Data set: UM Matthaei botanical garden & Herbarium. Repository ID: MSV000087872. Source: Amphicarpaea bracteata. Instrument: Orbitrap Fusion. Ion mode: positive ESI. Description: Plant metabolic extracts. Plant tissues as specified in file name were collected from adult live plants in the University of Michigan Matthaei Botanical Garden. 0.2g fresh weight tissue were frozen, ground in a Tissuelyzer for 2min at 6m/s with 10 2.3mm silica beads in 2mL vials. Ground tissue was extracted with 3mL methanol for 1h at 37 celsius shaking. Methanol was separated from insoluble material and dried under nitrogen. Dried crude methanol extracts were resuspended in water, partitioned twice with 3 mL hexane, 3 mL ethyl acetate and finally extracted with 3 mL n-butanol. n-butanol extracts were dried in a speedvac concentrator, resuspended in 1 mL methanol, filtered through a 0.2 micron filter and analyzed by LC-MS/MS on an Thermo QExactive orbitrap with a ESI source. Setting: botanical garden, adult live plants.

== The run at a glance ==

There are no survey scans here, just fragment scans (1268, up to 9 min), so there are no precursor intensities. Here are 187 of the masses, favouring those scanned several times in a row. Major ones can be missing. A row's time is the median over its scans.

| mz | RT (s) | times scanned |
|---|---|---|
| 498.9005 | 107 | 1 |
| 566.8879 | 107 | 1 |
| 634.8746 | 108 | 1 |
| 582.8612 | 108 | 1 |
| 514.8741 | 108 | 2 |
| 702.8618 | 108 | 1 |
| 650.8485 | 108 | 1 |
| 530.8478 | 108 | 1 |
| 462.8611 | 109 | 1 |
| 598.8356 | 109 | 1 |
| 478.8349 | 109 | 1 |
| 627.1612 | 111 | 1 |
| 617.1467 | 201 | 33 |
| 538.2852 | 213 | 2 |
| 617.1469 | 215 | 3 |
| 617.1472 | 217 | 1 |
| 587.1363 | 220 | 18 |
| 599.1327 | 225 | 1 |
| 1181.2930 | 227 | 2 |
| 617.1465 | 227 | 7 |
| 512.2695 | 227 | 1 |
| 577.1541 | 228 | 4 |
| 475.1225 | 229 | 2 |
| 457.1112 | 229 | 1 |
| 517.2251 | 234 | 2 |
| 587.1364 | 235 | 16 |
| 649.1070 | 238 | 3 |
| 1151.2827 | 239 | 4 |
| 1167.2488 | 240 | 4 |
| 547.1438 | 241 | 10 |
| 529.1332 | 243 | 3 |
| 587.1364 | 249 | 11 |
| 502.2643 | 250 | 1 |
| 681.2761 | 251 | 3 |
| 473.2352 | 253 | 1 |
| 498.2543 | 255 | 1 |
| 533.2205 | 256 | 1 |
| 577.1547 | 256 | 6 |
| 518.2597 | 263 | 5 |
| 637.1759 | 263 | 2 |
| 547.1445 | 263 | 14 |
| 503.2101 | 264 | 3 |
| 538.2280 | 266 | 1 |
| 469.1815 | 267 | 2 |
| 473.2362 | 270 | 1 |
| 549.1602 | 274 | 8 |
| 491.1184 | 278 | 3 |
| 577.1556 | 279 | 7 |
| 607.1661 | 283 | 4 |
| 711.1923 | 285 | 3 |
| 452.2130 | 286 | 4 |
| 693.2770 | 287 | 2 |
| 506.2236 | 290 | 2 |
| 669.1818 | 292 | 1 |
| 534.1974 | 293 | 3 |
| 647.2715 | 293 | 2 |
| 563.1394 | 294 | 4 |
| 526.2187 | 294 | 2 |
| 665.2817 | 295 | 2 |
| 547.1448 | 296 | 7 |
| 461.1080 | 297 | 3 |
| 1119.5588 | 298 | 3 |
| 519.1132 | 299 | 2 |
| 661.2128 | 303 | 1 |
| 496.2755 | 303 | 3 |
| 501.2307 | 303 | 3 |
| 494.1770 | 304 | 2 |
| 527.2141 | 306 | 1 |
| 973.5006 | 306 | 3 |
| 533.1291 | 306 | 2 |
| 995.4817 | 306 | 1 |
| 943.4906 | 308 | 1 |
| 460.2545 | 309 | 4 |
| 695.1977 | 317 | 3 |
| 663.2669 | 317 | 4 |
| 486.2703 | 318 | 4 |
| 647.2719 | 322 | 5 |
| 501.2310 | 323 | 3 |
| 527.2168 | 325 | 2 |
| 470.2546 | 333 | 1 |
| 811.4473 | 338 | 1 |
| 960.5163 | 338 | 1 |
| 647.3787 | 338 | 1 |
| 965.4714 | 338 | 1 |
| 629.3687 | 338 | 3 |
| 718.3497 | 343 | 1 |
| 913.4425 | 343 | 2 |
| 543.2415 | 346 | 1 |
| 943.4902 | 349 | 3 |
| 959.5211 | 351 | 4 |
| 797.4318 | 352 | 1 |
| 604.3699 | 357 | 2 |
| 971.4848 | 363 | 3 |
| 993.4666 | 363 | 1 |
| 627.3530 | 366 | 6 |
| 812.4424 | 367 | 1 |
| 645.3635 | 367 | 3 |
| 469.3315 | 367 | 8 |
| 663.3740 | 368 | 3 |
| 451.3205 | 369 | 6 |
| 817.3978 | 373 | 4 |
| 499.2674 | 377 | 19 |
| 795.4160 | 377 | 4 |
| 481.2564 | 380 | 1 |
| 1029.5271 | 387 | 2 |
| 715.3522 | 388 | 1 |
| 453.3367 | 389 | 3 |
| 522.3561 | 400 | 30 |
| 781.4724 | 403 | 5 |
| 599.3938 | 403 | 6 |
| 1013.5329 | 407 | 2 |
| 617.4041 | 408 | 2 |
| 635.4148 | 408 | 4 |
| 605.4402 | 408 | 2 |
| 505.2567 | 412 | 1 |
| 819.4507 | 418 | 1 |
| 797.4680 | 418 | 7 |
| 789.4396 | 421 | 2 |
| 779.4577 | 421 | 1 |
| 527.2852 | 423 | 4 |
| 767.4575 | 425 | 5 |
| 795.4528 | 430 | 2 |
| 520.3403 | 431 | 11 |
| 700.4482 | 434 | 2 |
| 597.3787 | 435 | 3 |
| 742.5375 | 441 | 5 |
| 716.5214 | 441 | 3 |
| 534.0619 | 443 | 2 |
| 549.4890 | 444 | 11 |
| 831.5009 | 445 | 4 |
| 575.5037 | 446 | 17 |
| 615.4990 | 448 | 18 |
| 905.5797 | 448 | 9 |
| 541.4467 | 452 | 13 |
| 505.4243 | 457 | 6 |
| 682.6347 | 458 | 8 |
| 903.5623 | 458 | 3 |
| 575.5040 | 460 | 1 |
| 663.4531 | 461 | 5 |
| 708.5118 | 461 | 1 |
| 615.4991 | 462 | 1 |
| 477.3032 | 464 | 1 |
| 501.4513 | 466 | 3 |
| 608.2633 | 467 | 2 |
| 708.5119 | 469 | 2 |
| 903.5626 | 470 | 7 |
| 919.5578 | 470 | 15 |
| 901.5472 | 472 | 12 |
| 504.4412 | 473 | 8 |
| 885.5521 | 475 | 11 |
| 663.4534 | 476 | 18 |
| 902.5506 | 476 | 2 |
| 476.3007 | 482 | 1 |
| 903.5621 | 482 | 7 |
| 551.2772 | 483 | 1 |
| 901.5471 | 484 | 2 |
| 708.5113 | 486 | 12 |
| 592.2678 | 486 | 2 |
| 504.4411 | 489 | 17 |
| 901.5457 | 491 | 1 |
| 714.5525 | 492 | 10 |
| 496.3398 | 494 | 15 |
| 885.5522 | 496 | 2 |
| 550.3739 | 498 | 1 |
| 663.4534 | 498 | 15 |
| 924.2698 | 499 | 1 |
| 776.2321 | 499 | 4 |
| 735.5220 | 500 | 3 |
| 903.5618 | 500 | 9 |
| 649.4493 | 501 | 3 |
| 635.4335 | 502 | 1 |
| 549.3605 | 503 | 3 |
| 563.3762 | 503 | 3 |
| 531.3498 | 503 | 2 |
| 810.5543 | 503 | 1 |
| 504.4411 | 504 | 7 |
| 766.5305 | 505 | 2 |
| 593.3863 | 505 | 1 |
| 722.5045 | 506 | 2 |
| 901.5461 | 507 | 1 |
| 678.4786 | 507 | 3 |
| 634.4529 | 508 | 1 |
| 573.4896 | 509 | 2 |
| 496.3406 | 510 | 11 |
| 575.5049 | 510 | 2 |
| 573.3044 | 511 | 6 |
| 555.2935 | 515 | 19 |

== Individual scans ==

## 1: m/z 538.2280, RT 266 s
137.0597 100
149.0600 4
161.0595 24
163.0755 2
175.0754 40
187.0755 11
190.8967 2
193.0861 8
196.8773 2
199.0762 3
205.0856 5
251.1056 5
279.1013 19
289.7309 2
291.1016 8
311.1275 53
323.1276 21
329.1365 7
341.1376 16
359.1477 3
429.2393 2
[M+NH4]+ of C26H32O11. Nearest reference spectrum Dehydrodiconiferyl alcohol 4-O-beta-D-glucopyranoside, COc1cc(C2Oc3c(OC)cc(C=CCO)cc3C2CO)ccc1OC1OC(CO)C(O)C(O)C1O; the fit is partial, so an isomer is as likely.
Assigned peaks:
m/z 359.1477 C20H23O6+
m/z 341.1376 C20H21O5+
m/z 311.1275 C19H19O4+
m/z 291.1016 C19H15O3+
m/z 279.1013 C18H15O3+
m/z 251.1056 C17H15O2+
m/z 205.0856 C12H13O3+
m/z 199.0762 C13H11O2+
m/z 193.0861 C11H13O3+
m/z 187.0755 C12H11O2+
m/z 175.0754 C11H11O2+
m/z 161.0595 C10H9O2+
m/z 149.0600 C9H9O2+
m/z 137.0597 C8H9O2+

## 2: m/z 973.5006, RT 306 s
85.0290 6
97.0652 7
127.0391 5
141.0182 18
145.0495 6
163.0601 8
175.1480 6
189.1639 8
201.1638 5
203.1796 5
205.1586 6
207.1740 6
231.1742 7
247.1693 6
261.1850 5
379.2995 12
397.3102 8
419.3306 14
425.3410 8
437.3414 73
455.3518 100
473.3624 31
[M+H]+ of C48H76O20; a weak lead is CC1(C)CCC2(C(=O)OC3OC(CO)C(O)C(O)C3O)CCC3(C)C(=CCC4C5(C)CCC(OC6OC(C(=O)O)C(O)C(O)C6OC6OC(CO)C(O)C(O)C6O)C(C)(CO)C5CCC43C)C2C1 or something close to it.
Assigned peaks:
m/z 473.3624 C30H49O4+
m/z 455.3518 C30H47O3+
m/z 437.3414 C30H45O2+
m/z 425.3410 C29H45O2+
m/z 419.3306 C30H43O+
m/z 397.3102 C27H41O2+
m/z 379.2995 C27H39O+
m/z 261.1850 C17H25O2+
m/z 247.1693 C16H23O2+
m/z 231.1742 C16H23O+
m/z 207.1740 C14H23O+
m/z 205.1586 C14H21O+
m/z 203.1796 C15H23+
m/z 201.1638 C15H21+
m/z 189.1639 C14H21+
m/z 175.1480 C13H19+
m/z 163.0601 C6H11O5+
m/z 145.0495 C6H9O4+
m/z 141.0182 C6H5O4+
m/z 127.0391 C6H7O3+
m/z 97.0652 C6H9O+
m/z 85.0290 C4H5O2+

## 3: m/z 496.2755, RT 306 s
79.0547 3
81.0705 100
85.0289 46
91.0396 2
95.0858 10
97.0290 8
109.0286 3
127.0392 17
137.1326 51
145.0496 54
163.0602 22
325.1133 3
[M+NH4]+ of C22H38O11; a weak lead is Jasminoside N, CC(C)=CCCC(C)=CCOC1OC(COC2OC(CO)C(O)C(O)C2O)C(O)C(O)C1O or something close to it. Likely class: Prenol lipids.
Assigned peaks:
m/z 163.0602 C6H11O5+
m/z 145.0496 C6H9O4+
m/z 137.1326 C10H17+
m/z 127.0392 C6H7O3+
m/z 97.0290 C5H5O2+
m/z 95.0858 C7H11+
m/z 85.0289 C4H5O2+
m/z 81.0705 C6H9+
Structure candidates for C22H38O11 [M+NH4]+, most likely first:
Jasminoside N, CC(C)=CCCC(C)=CCOC1OC(COC2OC(CO)C(O)C(O)C2O)C(O)C(O)C1O: 12%
C=CC(C)(CCC=C(C)C)OC1OC(CO)C(OC2OC(CO)C(O)C(O)C2O)C(O)C1O: 9%
CC(C)=CCCC(C)=CCOC1OC(CO)C(OC2OC(CO)C(O)C(O)C2O)C(O)C1O: 6%
C=CC(C)(CCC=C(C)C)OC1OC(COC2OC(CO)C(O)C(O)C2O)C(O)C(O)C1O (in silico): 3%
other: 70%

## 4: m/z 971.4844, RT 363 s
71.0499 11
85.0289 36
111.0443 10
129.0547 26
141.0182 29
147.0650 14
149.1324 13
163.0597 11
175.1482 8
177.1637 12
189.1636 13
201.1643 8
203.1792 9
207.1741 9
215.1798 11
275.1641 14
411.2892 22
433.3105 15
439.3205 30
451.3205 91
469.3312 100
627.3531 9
[M+H]+ of C48H74O20; a weak lead is CC1OC(OC2C(OC3C(OC4CCC5(C)C(CCC6(C)C5CC=C5C7CC(C)(C(=O)O)CC(=O)C7(C)CCC56C)C4(C)CO)OC(C(=O)O)C(O)C3O)OC(CO)C(O)C2O)C(O)C(O)C1O or something close to it.
Assigned peaks:
m/z 627.3531 C36H51O9+
m/z 469.3312 C30H45O4+
m/z 451.3205 C30H43O3+
m/z 439.3205 C29H43O3+
m/z 433.3105 C30H41O2+
m/z 411.2892 C27H39O3+
m/z 275.1641 C17H23O3+
m/z 215.1798 C16H23+
m/z 207.1741 C14H23O+
m/z 203.1792 C15H23+
m/z 201.1643 C15H21+
m/z 189.1636 C14H21+
m/z 177.1637 C13H21+
m/z 175.1482 C13H19+
m/z 163.0597 C6H11O5+
m/z 149.1324 C11H17+
m/z 147.0650 C6H11O4+
m/z 141.0182 C6H5O4+
m/z 129.0547 C6H9O3+
m/z 111.0443 C6H7O2+
m/z 85.0289 C4H5O2+
m/z 71.0499 C4H7O+

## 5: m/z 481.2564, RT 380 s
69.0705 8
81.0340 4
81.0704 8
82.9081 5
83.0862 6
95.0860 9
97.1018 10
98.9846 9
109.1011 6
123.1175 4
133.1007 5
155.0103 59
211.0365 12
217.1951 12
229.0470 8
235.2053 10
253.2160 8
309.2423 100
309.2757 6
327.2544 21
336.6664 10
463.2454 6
A weak lead: LPG 16:2, C22H41O9P, [M+H]+.
Assigned peaks:
m/z 463.2454 C22H40O8P+ (H2O lost)
m/z 327.2544 C19H35O4+
m/z 309.2423 C19H33O3+
m/z 253.2160 C16H29O2+
m/z 235.2053 C16H27O+
m/z 229.0470 C6H14O7P+
m/z 217.1951 C16H25+
m/z 211.0365 C6H12O6P+
m/z 155.0103 C3H8O5P+
m/z 133.1007 C10H13+
m/z 109.1011 C8H13+
m/z 98.9846 H4O4P+
m/z 97.1018 C7H13+
m/z 95.0860 C7H11+
m/z 83.0862 C6H11+
m/z 81.0704 C6H9+
m/z 69.0705 C5H9+

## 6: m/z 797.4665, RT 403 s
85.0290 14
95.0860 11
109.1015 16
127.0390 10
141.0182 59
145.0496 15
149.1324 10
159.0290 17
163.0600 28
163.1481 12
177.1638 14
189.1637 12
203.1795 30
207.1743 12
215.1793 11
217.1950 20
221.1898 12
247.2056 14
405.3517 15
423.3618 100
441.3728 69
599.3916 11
[M+H]+ of C42H68O14; a weak lead is Soyasaponin III, CC1(C)CC(O)C2(C)CCC3(C)C(=CCC4C5(C)CCC(OC6OC(C(=O)O)C(O)C(O)C6OC6OC(CO)C(O)C(O)C6O)C(C)(CO)C5CCC43C)C2C1 or something close to it.
Assigned peaks:
m/z 599.3916 C36H55O7+
m/z 441.3728 C30H49O2+
m/z 423.3618 C30H47O+
m/z 405.3517 C30H45+
m/z 247.2056 C17H27O+
m/z 221.1898 C15H25O+
m/z 217.1950 C16H25+
m/z 215.1793 C16H23+
m/z 207.1743 C14H23O+
m/z 203.1795 C15H23+
m/z 189.1637 C14H21+
m/z 177.1638 C13H21+
m/z 163.1481 C12H19+
m/z 163.0600 C6H11O5+
m/z 159.0290 C6H7O5+
m/z 149.1324 C11H17+
m/z 145.0496 C6H9O4+
m/z 141.0182 C6H5O4+
m/z 127.0390 C6H7O3+
m/z 109.1015 C8H13+
m/z 95.0860 C7H11+
m/z 85.0290 C4H5O2+
Structure candidates for C42H68O14 [M+H]+, most likely first:
Soyasaponin III, CC1(C)CC(O)C2(C)CCC3(C)C(=CCC4C5(C)CCC(OC6OC(C(=O)O)C(O)C(O)C6OC6OC(CO)C(O)C(O)C6O)C(C)(CO)C5CCC43C)C2C1: 29%
other: 71%

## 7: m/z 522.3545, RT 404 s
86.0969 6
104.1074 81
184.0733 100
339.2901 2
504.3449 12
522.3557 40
Fragments are those of a lysophosphatidylcholine. Mass fits LPC 18:1, C26H52NO7P, as [M+H]+. The chain is known only by its carbons and double bonds.
Assigned peaks:
m/z 522.3557 C26H53NO7P+ (precursor)
m/z 504.3449 C26H51NO6P+ (H2O lost)
m/z 184.0733 C5H15NO4P+
m/z 104.1074 C5H14NO+
m/z 86.0969 C5H12N+

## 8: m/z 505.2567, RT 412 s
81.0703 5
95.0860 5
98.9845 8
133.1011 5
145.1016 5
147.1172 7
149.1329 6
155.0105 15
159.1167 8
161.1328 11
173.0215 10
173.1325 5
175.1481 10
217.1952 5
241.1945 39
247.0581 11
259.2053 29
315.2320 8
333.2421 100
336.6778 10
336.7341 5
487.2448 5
Probably LPG 18:4, C24H41O9P, as [M+H]+.
Assigned peaks:
m/z 487.2448 C24H40O8P+ (H2O lost)
m/z 333.2421 C21H33O3+
m/z 315.2320 C21H31O2+
m/z 259.2053 C18H27O+
m/z 247.0581 C6H16O8P+
m/z 241.1945 C18H25+
m/z 217.1952 C16H25+
m/z 175.1481 C13H19+
m/z 173.1325 C13H17+
m/z 173.0215 C3H10O6P+
m/z 161.1328 C12H17+
m/z 159.1167 C12H15+
m/z 155.0105 C3H8O5P+
m/z 149.1329 C11H17+
m/z 147.1172 C11H15+
m/z 145.1016 C11H13+
m/z 133.1011 C10H13+
m/z 98.9845 H4O4P+
m/z 95.0860 C7H11+
m/z 81.0703 C6H9+

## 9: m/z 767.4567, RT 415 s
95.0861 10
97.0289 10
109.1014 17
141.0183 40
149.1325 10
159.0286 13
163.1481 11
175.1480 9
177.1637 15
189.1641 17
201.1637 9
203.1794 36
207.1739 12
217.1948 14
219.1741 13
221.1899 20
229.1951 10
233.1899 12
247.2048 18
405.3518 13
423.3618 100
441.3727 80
[M+H]+ of C41H66O13; probably Soyasaponin IV, CC1(C)CC(O)C2(C)CCC3(C)C(=CCC4C5(C)CCC(OC6OC(C(=O)O)C(O)C(O)C6OC6OCC(O)C(O)C6O)C(C)(CO)C5CCC43C)C2C1 or a near isomer.
Assigned peaks:
m/z 441.3727 C30H49O2+
m/z 423.3618 C30H47O+
m/z 405.3518 C30H45+
m/z 247.2048 C17H27O+
m/z 233.1899 C16H25O+
m/z 229.1951 C17H25+
m/z 221.1899 C15H25O+
m/z 219.1741 C15H23O+
m/z 217.1948 C16H25+
m/z 207.1739 C14H23O+
m/z 203.1794 C15H23+
m/z 201.1637 C15H21+
m/z 189.1641 C14H21+
m/z 177.1637 C13H21+
m/z 175.1480 C13H19+
m/z 163.1481 C12H19+
m/z 159.0286 C6H7O5+
m/z 149.1325 C11H17+
m/z 141.0183 C6H5O4+
m/z 109.1014 C8H13+
m/z 97.0289 C5H5O2+
m/z 95.0861 C7H11+
Structure candidates for C41H66O13 [M+H]+, most likely first:
Soyasaponin IV, CC1(C)CC(O)C2(C)CCC3(C)C(=CCC4C5(C)CCC(OC6OC(C(=O)O)C(O)C(O)C6OC6OCC(O)C(O)C6O)C(C)(CO)C5CCC43C)C2C1: 30%
CC1(C)CC(O)C2(C)CCC3(C)C(=CCC4C5(C)CCC(OC6OC(C(=O)O)C(O)C(O)C6OC6OC(CO)C(O)C6O)C(C)(CO)C5CCC43C)C2C1: 5%
other: 65%

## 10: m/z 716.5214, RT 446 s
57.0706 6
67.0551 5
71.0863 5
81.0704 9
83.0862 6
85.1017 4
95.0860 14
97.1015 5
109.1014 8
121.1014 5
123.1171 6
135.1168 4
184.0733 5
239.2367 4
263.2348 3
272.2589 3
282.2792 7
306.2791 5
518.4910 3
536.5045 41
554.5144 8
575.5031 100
[M+H]+ of PE 34:2, C39H74NO8P (rule-based lipid annotation). Sum composition; the individual chains are not resolved.
Assigned peaks:
m/z 575.5031 C37H67O4+
m/z 554.5144 C34H68NO4+
m/z 536.5045 C34H66NO3+
m/z 306.2791 C20H36NO+
m/z 282.2792 C18H36NO+
m/z 135.1168 C10H15+
m/z 123.1171 C9H15+
m/z 121.1014 C9H13+
m/z 109.1014 C8H13+
m/z 97.1015 C7H13+
m/z 95.0860 C7H11+
m/z 85.1017 C6H13+
m/z 83.0862 C6H11+
m/z 81.0704 C6H9+
m/z 71.0863 C5H11+
m/z 67.0551 C5H7+
m/z 57.0706 C4H9+

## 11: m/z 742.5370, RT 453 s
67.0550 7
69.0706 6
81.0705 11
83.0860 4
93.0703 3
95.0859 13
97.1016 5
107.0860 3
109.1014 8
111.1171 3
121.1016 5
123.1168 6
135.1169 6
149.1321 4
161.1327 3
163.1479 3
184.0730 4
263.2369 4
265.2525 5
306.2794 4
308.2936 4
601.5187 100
PE 36:3, C41H76NO8P, [M+H]+; phosphatidylethanolamine by its class-specific fragments. Sum composition; the individual chains are not resolved.
Assigned peaks:
m/z 601.5187 C39H69O4+
m/z 265.2525 C18H33O+
m/z 263.2369 C18H31O+
m/z 135.1169 C10H15+
m/z 123.1168 C9H15+
m/z 121.1016 C9H13+
m/z 109.1014 C8H13+
m/z 97.1016 C7H13+
m/z 95.0859 C7H11+
m/z 83.0860 C6H11+
m/z 81.0705 C6H9+
m/z 69.0706 C5H9+
m/z 67.0550 C5H7+

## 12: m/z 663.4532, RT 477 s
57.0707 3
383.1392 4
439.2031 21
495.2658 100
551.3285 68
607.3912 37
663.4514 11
Putatively Tris(2,4-di-tert-butylphenyl)phosphate (C42H63O4P, [M+H]+): CC(C)(C)c1ccc(OP(=O)(Oc2ccc(C(C)(C)C)cc2C(C)(C)C)Oc2ccc(C(C)(C)C)cc2C(C)(C)C)c(C(C)(C)C)c1. Class: Organic phosphoric acids and derivatives.
Assigned peaks:
m/z 663.4514 C42H64O4P+ (precursor)
m/z 607.3912 C38H56O4P+ (C4H8 lost)
m/z 551.3285 C34H48O4P+
m/z 495.2658 C30H40O4P+
m/z 439.2031 C26H32O4P+
m/z 383.1392 C22H24O4P+

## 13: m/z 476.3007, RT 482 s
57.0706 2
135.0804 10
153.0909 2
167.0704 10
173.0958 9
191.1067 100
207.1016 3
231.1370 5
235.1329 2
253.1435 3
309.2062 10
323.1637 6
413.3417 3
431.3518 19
[M+NH4]+ of C27H38O6, probably CCCCOCCOCC(O)COc1ccc(C(C)(C)c2ccc(OCC3CO3)cc2)cc1.
Assigned peaks:
m/z 309.2062 C18H29O4+ from *C(C)(C)c1ccc(OCC(O)COCCOCCCC)cc1
m/z 231.1370 C15H19O2+
m/z 191.1067 C12H15O2+ from *C(C)(C)c1ccc(OCC2CO2)cc1
m/z 173.0958 C12H13O+
m/z 167.0704 C9H11O3+
m/z 135.0804 C9H11O+
Structure candidates for C27H38O6 [M+NH4]+, most likely first:
CCCCOCCOCC(O)COc1ccc(C(C)(C)c2ccc(OCC3CO3)cc2)cc1: 75%
other: 25%

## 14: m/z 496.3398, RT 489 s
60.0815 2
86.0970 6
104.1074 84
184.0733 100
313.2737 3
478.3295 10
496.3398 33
Level 3: LPC 16:0 | C24H50NO7P | [M+H]+. The spectrum gives chain length, not branching or attachment site.
Assigned peaks:
m/z 496.3398 C24H51NO7P+ (precursor)
m/z 478.3295 C24H49NO6P+ (H2O lost)
m/z 184.0733 C5H15NO4P+
m/z 104.1074 C5H14NO+
m/z 86.0970 C5H12N+

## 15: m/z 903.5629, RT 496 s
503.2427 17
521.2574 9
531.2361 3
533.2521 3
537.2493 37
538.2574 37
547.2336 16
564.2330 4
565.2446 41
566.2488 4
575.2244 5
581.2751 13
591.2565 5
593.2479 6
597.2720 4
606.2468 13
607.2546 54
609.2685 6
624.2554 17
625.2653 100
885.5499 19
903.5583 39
[M+H]+ of C55H74N4O7; a weak lead is C=Cc1c(C)c2cc3nc(c4c5nc(cc6[nH]c(cc1[nH]2)c(C)c6CC)C(C)=C5C(=O)OC4(O)C(=O)OC)C(CCC(=O)OCC=C(C)CCCC(C)CCCC(C)CCCC(C)C)C3C or something close to it. Likely class: Tetrapyrroles and derivatives.
Assigned peaks:
m/z 903.5583 C55H75N4O7+ (precursor)
m/z 885.5499 C55H73N4O6+ (H2O lost)
m/z 625.2653 C35H37N4O7+
m/z 624.2554 C35H36N4O7+•
m/z 609.2685 C35H37N4O6+
m/z 607.2546 C35H35N4O6+
m/z 606.2468 C37H36NO7+
m/z 581.2751 C34H37N4O5+
m/z 565.2446 C33H33N4O5+
m/z 547.2336 C33H31N4O4+
m/z 537.2493 C32H33N4O4+
m/z 521.2574 C32H33N4O3+

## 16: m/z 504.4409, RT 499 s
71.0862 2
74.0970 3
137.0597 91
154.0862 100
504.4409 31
[M+H]+ of C32H57NO3; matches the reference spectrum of C(Cc1ccc(O)c(O)c1)NC(=O)CCCCCCCCCCCCCCCCCCCCCCC. The spectrum does not place double bonds or branches.
Assigned peaks:
m/z 504.4409 C32H58NO3+ (precursor)
m/z 154.0862 C8H12NO2+
m/z 137.0597 C8H9O2+
m/z 71.0862 C5H11+

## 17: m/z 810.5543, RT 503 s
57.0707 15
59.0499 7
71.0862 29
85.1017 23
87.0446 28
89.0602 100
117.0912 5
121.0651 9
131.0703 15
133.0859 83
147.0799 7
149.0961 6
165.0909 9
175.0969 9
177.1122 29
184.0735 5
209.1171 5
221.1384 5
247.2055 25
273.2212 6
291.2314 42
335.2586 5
[M+NH4]+ of C41H76O14; a weak lead is CCCCCCCCCc1ccc(OCCOCCOCCOCCOCCOCCOCCOCCOCCOCCOCCOCCOCCO)cc1 or something close to it.
Assigned peaks:
m/z 335.2586 C21H35O3+
m/z 291.2314 C19H31O2+
m/z 273.2212 C19H29O+
m/z 247.2055 C17H27O+
m/z 221.1384 C10H21O5+
m/z 209.1171 C12H17O3+
m/z 177.1122 C8H17O4+
m/z 175.0969 C8H15O4+
m/z 165.0909 C10H13O2+
m/z 149.0961 C10H13O+
m/z 147.0799 C10H11O+
m/z 133.0859 C6H13O3+
m/z 131.0703 C6H11O3+
m/z 121.0651 C8H9O+
m/z 117.0912 C6H13O2+
m/z 89.0602 C4H9O2+
m/z 87.0446 C4H7O2+
m/z 85.1017 C6H13+
m/z 71.0862 C5H11+
m/z 59.0499 C3H7O+
m/z 57.0707 C4H9+
Structure candidates for C41H76O14 [M+NH4]+, most likely first:
CCCCCCCCCc1ccc(OCCOCCOCCOCCOCCOCCOCCOCCOCCOCCOCCOCCOCCO)cc1: 23%
CCCCCCC(C)(C)c1ccc(OCCOCCOCCOCCOCCOCCOCCOCCOCCOCCOCCOCCOCCO)cc1: 5%
CCC(C)CCC(CC)c1ccc(OCCOCCOCCOCCOCCOCCOCCOCCOCCOCCOCCOCCOCCO)cc1: 5%
CCCCCC(C)(CC)c1ccc(OCCOCCOCCOCCOCCOCCOCCOCCOCCOCCOCCOCCOCCO)cc1: 3%
other: 64%

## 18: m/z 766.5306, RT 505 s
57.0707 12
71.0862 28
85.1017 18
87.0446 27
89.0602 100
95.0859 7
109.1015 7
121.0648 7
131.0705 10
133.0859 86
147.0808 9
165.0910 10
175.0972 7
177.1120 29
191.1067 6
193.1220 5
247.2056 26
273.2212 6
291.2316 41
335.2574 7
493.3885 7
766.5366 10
[M+NH4]+ of C39H72O13; a weak lead is CCCCCCCCCc1ccc(OCCOCCOCCOCCOCCOCCOCCOCCOCCOCCOCCOCCO)cc1 or something close to it.
Assigned peaks:
m/z 766.5366 C39H76NO13+ (precursor)
m/z 335.2574 C21H35O3+
m/z 291.2316 C19H31O2+
m/z 273.2212 C19H29O+
m/z 247.2056 C17H27O+
m/z 193.1220 C12H17O2+
m/z 191.1067 C12H15O2+
m/z 177.1120 C8H17O4+
m/z 175.0972 C8H15O4+
m/z 165.0910 C10H13O2+
m/z 147.0808 C10H11O+
m/z 133.0859 C6H13O3+
m/z 131.0705 C6H11O3+
m/z 121.0648 C8H9O+
m/z 109.1015 C8H13+
m/z 95.0859 C7H11+
m/z 89.0602 C4H9O2+
m/z 87.0446 C4H7O2+
m/z 85.1017 C6H13+
m/z 71.0862 C5H11+
m/z 57.0707 C4H9+
Structure candidates for C39H72O13 [M+NH4]+, most likely first:
CCCCCCCCCc1ccc(OCCOCCOCCOCCOCCOCCOCCOCCOCCOCCOCCOCCO)cc1: 33%
CCCCCCC(C)(C)c1ccc(OCCOCCOCCOCCOCCOCCOCCOCCOCCOCCOCCOCCO)cc1: 4%
other: 63%

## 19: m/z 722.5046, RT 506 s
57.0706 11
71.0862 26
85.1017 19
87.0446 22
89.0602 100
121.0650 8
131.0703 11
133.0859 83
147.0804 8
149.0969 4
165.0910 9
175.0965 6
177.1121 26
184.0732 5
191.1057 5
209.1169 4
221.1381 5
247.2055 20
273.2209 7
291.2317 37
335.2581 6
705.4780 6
[M+NH4]+ of C37H68O12; a weak lead is CCCCCCCCCc1ccc(OCCOCCOCCOCCOCCOCCOCCOCCOCCOCCOCCO)cc1 or something close to it. Likely class: Phenol ethers.
Assigned peaks:
m/z 705.4780 C37H69O12+ (NH3 lost)
m/z 335.2581 C21H35O3+
m/z 291.2317 C19H31O2+
m/z 273.2209 C19H29O+
m/z 247.2055 C17H27O+
m/z 221.1381 C10H21O5+
m/z 209.1169 C12H17O3+
m/z 191.1057 C12H15O2+
m/z 177.1121 C8H17O4+
m/z 175.0965 C8H15O4+
m/z 165.0910 C10H13O2+
m/z 147.0804 C10H11O+
m/z 133.0859 C6H13O3+
m/z 131.0703 C6H11O3+
m/z 121.0650 C8H9O+
m/z 89.0602 C4H9O2+
m/z 87.0446 C4H7O2+
m/z 85.1017 C6H13+
m/z 71.0862 C5H11+
m/z 57.0706 C4H9+
Structure candidates for C37H68O12 [M+NH4]+, most likely first:
CCCCCCCCCc1ccc(OCCOCCOCCOCCOCCOCCOCCOCCOCCOCCOCCO)cc1: 37%
CCCCCCC(C)(C)c1ccc(OCCOCCOCCOCCOCCOCCOCCOCCOCCOCCOCCO)cc1: 11%
CCC(C)CCC(CC)c1ccc(OCCOCCOCCOCCOCCOCCOCCOCCOCCOCCOCCO)cc1: 6%
other: 46%

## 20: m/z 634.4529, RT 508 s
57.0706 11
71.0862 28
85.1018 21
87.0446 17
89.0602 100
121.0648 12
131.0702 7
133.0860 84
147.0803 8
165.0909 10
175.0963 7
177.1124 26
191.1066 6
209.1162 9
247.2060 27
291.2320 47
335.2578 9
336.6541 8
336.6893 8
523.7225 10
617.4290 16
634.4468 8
Neutral formula C33H60O10 ([M+NH4]+); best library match Nonoxynol-9, SMILES CCCCCCCCCc1ccc(OCCOCCOCCOCCOCCOCCOCCOCCOCCO)cc1. Belongs to Benzenoids / Phenol ethers.
Assigned peaks:
m/z 634.4468 C33H64NO10+ (precursor)
m/z 617.4290 C33H61O10+ (NH3 lost)
m/z 335.2578 C21H35O3+ from *CCOCCOCCOc1ccc(CCCCCCCCC)cc1
m/z 291.2320 C19H31O2+ from *CCOCCOc1ccc(CCCCCCCCC)cc1
m/z 247.2060 C17H27O+ from *CCOc1ccc(CCCCCCCCC)cc1
m/z 209.1162 C12H17O3+
m/z 191.1066 C12H15O2+
m/z 177.1124 C8H17O4+ from *CCOCCOCCOCCO
m/z 175.0963 C8H15O4+
m/z 165.0909 C10H13O2+
m/z 147.0803 C10H11O+
m/z 133.0860 C6H13O3+ from *CCOCCOCCO
m/z 131.0702 C6H11O3+
m/z 121.0648 C8H9O+
m/z 89.0602 C4H9O2+ from *CCOCCO
m/z 87.0446 C4H7O2+
m/z 85.1018 C6H13+ from *CCCCCC
m/z 71.0862 C5H11+ from *CCCCC
m/z 57.0706 C4H9+ from *CCCC

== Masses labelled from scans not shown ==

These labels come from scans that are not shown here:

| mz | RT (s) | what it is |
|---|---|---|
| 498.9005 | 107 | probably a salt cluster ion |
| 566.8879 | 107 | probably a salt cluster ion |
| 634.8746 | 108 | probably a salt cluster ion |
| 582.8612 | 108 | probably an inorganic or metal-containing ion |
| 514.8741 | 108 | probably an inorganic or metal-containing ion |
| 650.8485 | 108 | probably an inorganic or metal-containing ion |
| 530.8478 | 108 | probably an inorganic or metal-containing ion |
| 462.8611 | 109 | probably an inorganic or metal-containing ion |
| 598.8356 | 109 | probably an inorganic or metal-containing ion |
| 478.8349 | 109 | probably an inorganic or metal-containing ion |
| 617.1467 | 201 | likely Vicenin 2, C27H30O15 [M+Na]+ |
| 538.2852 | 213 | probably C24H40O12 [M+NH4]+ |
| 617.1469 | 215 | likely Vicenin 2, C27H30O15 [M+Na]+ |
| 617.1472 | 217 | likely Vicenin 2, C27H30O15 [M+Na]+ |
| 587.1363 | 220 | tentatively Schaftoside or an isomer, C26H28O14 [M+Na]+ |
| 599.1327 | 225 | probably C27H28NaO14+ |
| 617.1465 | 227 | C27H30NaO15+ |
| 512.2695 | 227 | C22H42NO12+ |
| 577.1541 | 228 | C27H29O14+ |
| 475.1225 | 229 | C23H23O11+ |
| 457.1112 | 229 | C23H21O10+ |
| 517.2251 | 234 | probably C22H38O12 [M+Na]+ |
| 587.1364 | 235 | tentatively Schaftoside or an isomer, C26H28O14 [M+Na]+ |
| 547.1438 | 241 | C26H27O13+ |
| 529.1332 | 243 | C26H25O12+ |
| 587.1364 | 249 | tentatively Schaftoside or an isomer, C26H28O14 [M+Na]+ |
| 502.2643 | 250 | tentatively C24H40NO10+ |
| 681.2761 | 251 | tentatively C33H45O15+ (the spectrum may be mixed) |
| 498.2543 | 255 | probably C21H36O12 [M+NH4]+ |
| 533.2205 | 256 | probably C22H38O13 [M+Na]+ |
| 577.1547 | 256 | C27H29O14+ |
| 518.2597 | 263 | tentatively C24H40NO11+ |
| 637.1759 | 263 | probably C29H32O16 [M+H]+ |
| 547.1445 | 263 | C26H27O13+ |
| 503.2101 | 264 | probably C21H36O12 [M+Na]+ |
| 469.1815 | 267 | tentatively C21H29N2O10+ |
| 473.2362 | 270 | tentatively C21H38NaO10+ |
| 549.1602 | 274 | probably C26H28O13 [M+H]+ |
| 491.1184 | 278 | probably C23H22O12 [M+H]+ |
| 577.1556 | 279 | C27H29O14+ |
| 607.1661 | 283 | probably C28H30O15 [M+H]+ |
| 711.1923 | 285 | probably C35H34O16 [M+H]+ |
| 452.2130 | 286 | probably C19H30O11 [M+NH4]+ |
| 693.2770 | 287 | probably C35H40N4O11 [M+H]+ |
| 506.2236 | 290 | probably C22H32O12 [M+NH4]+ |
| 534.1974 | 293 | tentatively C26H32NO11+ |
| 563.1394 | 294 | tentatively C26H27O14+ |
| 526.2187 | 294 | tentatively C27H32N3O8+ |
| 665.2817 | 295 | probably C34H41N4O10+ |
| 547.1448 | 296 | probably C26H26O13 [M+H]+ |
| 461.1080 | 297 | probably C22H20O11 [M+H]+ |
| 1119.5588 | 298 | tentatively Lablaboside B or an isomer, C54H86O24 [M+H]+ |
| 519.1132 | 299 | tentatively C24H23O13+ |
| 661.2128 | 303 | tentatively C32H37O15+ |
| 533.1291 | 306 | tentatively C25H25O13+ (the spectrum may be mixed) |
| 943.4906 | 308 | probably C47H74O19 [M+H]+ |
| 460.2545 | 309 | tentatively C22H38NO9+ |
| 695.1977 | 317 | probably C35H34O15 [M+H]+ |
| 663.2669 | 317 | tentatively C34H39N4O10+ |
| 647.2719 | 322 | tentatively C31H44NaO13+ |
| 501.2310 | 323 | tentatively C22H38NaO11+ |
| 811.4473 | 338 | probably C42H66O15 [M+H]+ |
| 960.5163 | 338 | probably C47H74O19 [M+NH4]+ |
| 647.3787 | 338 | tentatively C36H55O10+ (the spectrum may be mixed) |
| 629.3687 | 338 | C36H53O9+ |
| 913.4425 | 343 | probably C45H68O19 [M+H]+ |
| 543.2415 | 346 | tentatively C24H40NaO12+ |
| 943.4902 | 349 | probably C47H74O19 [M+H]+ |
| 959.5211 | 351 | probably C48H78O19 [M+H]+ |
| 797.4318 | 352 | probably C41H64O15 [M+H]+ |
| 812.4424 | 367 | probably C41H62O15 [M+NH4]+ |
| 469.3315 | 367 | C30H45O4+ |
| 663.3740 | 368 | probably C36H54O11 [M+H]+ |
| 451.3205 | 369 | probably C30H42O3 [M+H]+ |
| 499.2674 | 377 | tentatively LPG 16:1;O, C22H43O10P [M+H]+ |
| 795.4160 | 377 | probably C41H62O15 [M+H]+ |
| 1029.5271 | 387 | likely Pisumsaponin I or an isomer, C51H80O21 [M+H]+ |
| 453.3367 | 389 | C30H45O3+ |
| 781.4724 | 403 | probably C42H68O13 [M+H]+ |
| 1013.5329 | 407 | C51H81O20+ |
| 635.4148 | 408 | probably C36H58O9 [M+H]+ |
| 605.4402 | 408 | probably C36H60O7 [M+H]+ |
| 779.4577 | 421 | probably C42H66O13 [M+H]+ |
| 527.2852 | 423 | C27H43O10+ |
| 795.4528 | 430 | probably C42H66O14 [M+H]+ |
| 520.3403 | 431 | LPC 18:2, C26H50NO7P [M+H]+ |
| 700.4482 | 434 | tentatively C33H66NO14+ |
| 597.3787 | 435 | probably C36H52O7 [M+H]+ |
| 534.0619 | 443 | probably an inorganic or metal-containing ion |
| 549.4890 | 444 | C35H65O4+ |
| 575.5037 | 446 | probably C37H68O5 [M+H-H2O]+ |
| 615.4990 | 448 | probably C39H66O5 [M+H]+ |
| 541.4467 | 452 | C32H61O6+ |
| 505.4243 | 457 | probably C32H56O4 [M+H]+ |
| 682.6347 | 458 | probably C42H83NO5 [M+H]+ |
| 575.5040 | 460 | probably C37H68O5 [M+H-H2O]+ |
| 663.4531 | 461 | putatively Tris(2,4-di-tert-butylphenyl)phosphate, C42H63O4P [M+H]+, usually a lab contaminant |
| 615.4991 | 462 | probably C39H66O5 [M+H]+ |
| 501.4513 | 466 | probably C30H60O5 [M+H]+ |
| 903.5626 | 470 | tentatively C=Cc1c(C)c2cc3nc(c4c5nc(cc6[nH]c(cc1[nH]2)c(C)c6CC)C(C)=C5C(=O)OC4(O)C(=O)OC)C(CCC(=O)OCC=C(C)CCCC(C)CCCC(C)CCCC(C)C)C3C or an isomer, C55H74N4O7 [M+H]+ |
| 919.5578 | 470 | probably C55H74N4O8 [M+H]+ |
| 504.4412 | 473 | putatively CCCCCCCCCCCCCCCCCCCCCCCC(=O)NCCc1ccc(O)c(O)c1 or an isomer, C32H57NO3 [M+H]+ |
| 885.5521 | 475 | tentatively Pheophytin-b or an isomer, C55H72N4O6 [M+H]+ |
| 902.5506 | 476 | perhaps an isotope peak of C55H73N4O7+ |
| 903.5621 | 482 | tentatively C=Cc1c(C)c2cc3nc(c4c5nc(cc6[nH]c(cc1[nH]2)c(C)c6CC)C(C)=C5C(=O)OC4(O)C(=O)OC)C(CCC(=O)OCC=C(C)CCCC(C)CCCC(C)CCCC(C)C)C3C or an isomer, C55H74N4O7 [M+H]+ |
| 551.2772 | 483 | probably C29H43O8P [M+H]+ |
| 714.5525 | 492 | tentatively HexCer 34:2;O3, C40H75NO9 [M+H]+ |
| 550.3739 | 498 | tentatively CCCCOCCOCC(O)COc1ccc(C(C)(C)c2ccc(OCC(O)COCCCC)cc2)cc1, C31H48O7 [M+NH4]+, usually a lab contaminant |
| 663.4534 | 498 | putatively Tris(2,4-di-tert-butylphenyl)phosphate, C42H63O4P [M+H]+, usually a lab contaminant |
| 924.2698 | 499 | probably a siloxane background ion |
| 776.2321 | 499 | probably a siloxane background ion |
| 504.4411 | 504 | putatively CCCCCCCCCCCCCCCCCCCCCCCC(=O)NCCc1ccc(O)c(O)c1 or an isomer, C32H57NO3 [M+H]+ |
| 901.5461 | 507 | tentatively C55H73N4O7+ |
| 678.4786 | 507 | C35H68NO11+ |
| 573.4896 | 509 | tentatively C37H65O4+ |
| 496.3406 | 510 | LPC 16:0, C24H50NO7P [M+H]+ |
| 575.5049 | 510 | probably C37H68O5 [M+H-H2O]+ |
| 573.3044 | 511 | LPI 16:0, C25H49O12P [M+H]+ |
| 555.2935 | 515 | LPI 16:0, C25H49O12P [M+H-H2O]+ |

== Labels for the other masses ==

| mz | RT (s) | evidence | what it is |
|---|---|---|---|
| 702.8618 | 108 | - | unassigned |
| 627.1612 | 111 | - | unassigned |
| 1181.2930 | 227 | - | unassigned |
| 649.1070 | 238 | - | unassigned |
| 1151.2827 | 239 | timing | probably [2M+Na]+ of the molecule that gives 587.1364 (tentatively Schaftoside or an isomer) |
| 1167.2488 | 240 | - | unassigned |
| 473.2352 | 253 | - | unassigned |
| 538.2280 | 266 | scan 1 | tentatively Dehydrodiconiferyl alcohol 4-O-beta-D-glucopyranoside or an isomer, C26H32O11 [M+NH4]+ |
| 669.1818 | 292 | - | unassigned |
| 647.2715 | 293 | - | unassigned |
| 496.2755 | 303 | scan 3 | tentatively Jasminoside N or an isomer, C22H38O11 [M+NH4]+ |
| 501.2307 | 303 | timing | probably [M+Na]+ of the molecule that gives 496.2755 (tentatively Jasminoside N or an isomer) |
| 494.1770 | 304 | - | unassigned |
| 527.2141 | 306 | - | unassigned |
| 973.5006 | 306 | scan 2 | tentatively CC1(C)CCC2(C(=O)OC3OC(CO)C(O)C(O)C3O)CCC3(C)C(=CCC4C5(C)CCC(OC6OC(C(=O)O)C(O)C(O)C6OC6OC(CO)C(O)C(O)C6O)C(C)(CO)C5CCC43C)C2C1 or an isomer, C48H76O20 [M+H]+ |
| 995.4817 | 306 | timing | probably [M+Na]+ of the molecule that gives 973.5006 (C48H76O20) |
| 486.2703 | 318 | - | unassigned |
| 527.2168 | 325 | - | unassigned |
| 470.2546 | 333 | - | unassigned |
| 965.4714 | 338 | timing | probably [M+Na]+ of the molecule that gives 960.5163 (C47H74O19) |
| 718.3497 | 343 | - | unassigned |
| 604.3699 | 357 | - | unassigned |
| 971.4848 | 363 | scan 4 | tentatively CC1OC(OC2C(OC3C(OC4CCC5(C)C(CCC6(C)C5CC=C5C7CC(C)(C(=O)O)CC(=O)C7(C)CCC56C)C4(C)CO)OC(C(=O)O)C(O)C3O)OC(CO)C(O)C2O)C(O)C(O)C1O or an isomer, C48H74O20 [M+H]+ |
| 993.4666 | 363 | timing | probably [M+Na]+ of the molecule that gives 971.4848 (C48H74O20) |
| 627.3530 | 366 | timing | probably [M+H-2H2O]+ of the molecule that gives 663.3740 (C36H54O11) |
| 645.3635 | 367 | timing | probably [M+H-H2O]+ of the molecule that gives 663.3740 (C36H54O11) |
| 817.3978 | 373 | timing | probably [M+Na]+ of the molecule that gives 795.4160 (C41H62O15) |
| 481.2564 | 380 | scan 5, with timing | tentatively LPG 16:2, C22H41O9P [M+H]+, though it may just be [M+H-H2O]+ of the molecule that gives 499.2674 (tentatively LPG 16:1;O) |
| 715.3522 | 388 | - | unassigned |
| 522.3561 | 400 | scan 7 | LPC 18:1, C26H52NO7P [M+H]+ |
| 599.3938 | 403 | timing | probably [M+H-2H2O]+ of the molecule that gives 635.4148 (C36H58O9) |
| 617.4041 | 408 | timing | probably [M+H-H2O]+ of the molecule that gives 635.4148 (C36H58O9) |
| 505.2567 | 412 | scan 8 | likely LPG 18:4, C24H41O9P [M+H]+ |
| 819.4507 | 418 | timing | probably [M+Na]+ of the molecule that gives 797.4680 (tentatively Soyasaponin III or an isomer) |
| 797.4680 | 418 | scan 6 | tentatively Soyasaponin III or an isomer, C42H68O14 [M+H]+ |
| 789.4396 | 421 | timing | probably [M+Na]+ of the molecule that gives 767.4575 (likely Soyasaponin IV or an isomer) |
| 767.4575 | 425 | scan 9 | likely Soyasaponin IV or an isomer, C41H66O13 [M+H]+ |
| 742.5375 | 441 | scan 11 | PE 36:3, C41H76NO8P [M+H]+ |
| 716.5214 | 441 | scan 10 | PE 34:2, C39H74NO8P [M+H]+ |
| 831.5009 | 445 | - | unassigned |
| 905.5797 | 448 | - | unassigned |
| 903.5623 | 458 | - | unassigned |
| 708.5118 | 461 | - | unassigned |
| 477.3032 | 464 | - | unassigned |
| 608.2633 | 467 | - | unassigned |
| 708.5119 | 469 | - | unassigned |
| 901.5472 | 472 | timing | probably [M+H-H2O]+ of the molecule that gives 919.5578 (C55H74N4O8) |
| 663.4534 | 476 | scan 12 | putatively Tris(2,4-di-tert-butylphenyl)phosphate, C42H63O4P [M+H]+, usually a lab contaminant |
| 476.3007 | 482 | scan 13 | likely CCCCOCCOCC(O)COc1ccc(C(C)(C)c2ccc(OCC3CO3)cc2)cc1, C27H38O6 [M+NH4]+, usually a lab contaminant |
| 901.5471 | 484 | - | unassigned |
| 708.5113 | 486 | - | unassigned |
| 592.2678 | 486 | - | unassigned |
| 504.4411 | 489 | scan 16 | putatively CCCCCCCCCCCCCCCCCCCCCCCC(=O)NCCc1ccc(O)c(O)c1 or an isomer, C32H57NO3 [M+H]+ |
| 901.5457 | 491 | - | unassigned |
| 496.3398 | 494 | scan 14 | LPC 16:0, C24H50NO7P [M+H]+ |
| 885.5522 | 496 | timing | probably [M+H-H2O]+ of the molecule that gives 903.5618 (C55H74N4O7) |
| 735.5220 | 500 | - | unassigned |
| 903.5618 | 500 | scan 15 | tentatively C=Cc1c(C)c2cc3nc(c4c5nc(cc6[nH]c(cc1[nH]2)c(C)c6CC)C(C)=C5C(=O)OC4(O)C(=O)OC)C(CCC(=O)OCC=C(C)CCCC(C)CCCC(C)CCCC(C)C)C3C or an isomer, C55H74N4O7 [M+H]+ |
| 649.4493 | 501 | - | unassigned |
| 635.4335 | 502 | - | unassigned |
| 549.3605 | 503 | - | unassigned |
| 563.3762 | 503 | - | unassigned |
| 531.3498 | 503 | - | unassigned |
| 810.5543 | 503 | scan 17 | tentatively CCCCCCCCCc1ccc(OCCOCCOCCOCCOCCOCCOCCOCCOCCOCCOCCOCCOCCO)cc1 or an isomer, C41H76O14 [M+NH4]+, usually a lab contaminant |
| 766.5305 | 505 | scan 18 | tentatively CCCCCCCCCc1ccc(OCCOCCOCCOCCOCCOCCOCCOCCOCCOCCOCCOCCO)cc1 or an isomer, C39H72O13 [M+NH4]+, usually a lab contaminant |
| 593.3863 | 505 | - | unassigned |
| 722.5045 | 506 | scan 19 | tentatively CCCCCCCCCc1ccc(OCCOCCOCCOCCOCCOCCOCCOCCOCCOCCOCCO)cc1 or an isomer, C37H68O12 [M+NH4]+, usually a lab contaminant |
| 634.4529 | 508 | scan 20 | putatively Nonoxynol-9, C33H60O10 [M+NH4]+, usually a lab contaminant |

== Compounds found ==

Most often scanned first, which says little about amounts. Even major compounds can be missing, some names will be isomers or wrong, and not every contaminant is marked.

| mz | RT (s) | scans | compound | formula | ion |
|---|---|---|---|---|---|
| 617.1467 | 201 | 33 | likely Vicenin 2 | C27H30O15 | [M+Na]+ |
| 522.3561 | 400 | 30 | LPC 18:1 | C26H52NO7P | [M+H]+ |
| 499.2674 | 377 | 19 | tentatively LPG 16:1;O | C22H43O10P | [M+H]+ |
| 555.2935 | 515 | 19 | LPI 16:0 | C25H49O12P | [M+H-H2O]+ |
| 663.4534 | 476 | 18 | putatively Tris(2,4-di-tert-butylphenyl)phosphate, usually a lab contaminant | C42H63O4P | [M+H]+ |
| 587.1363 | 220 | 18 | tentatively Schaftoside or an isomer | C26H28O14 | [M+Na]+ |
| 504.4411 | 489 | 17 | putatively CCCCCCCCCCCCCCCCCCCCCCCC(=O)NCCc1ccc(O)c(O)c1 or an isomer | C32H57NO3 | [M+H]+ |
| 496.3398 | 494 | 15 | LPC 16:0 | C24H50NO7P | [M+H]+ |
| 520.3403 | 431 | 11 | LPC 18:2 | C26H50NO7P | [M+H]+ |
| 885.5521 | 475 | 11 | tentatively Pheophytin-b or an isomer | C55H72N4O6 | [M+H]+ |
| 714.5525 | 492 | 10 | tentatively HexCer 34:2;O3 | C40H75NO9 | [M+H]+ |
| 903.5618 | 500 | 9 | tentatively C=Cc1c(C)c2cc3nc(c4c5nc(cc6[nH]c(cc1[nH]2)c(C)c6CC)C(C)=C5C(=O)OC4(O)C(=O)OC)C(CCC(=O)OCC=C(C)CCCC(C)CCCC(C)CCCC(C)C)C3C or an isomer | C55H74N4O7 | [M+H]+ |
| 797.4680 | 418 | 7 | tentatively Soyasaponin III or an isomer | C42H68O14 | [M+H]+ |
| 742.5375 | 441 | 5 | PE 36:3 | C41H76NO8P | [M+H]+ |
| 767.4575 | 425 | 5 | likely Soyasaponin IV or an isomer | C41H66O13 | [M+H]+ |
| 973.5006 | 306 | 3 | tentatively CC1(C)CCC2(C(=O)OC3OC(CO)C(O)C(O)C3O)CCC3(C)C(=CCC4C5(C)CCC(OC6OC(C(=O)O)C(O)C(O)C6OC6OC(CO)C(O)C(O)C6O)C(C)(CO)C5CCC43C)C2C1 or an isomer | C48H76O20 | [M+H]+ |
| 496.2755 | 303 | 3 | tentatively Jasminoside N or an isomer | C22H38O11 | [M+NH4]+ |
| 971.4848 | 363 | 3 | tentatively CC1OC(OC2C(OC3C(OC4CCC5(C)C(CCC6(C)C5CC=C5C7CC(C)(C(=O)O)CC(=O)C7(C)CCC56C)C4(C)CO)OC(C(=O)O)C(O)C3O)OC(CO)C(O)C2O)C(O)C(O)C1O or an isomer | C48H74O20 | [M+H]+ |
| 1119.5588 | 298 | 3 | tentatively Lablaboside B or an isomer | C54H86O24 | [M+H]+ |
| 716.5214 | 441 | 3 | PE 34:2 | C39H74NO8P | [M+H]+ |
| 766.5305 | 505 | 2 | tentatively CCCCCCCCCc1ccc(OCCOCCOCCOCCOCCOCCOCCOCCOCCOCCOCCOCCO)cc1 or an isomer, usually a lab contaminant | C39H72O13 | [M+NH4]+ |
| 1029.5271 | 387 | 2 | likely Pisumsaponin I or an isomer | C51H80O21 | [M+H]+ |
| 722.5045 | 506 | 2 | tentatively CCCCCCCCCc1ccc(OCCOCCOCCOCCOCCOCCOCCOCCOCCOCCOCCO)cc1 or an isomer, usually a lab contaminant | C37H68O12 | [M+NH4]+ |
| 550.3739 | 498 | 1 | tentatively CCCCOCCOCC(O)COc1ccc(C(C)(C)c2ccc(OCC(O)COCCCC)cc2)cc1, usually a lab contaminant | C31H48O7 | [M+NH4]+ |
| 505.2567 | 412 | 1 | likely LPG 18:4 | C24H41O9P | [M+H]+ |
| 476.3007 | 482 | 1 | likely CCCCOCCOCC(O)COc1ccc(C(C)(C)c2ccc(OCC3CO3)cc2)cc1, usually a lab contaminant | C27H38O6 | [M+NH4]+ |
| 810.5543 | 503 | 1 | tentatively CCCCCCCCCc1ccc(OCCOCCOCCOCCOCCOCCOCCOCCOCCOCCOCCOCCOCCO)cc1 or an isomer, usually a lab contaminant | C41H76O14 | [M+NH4]+ |
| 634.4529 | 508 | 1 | putatively Nonoxynol-9, usually a lab contaminant | C33H60O10 | [M+NH4]+ |
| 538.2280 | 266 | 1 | tentatively Dehydrodiconiferyl alcohol 4-O-beta-D-glucopyranoside or an isomer | C26H32O11 | [M+NH4]+ |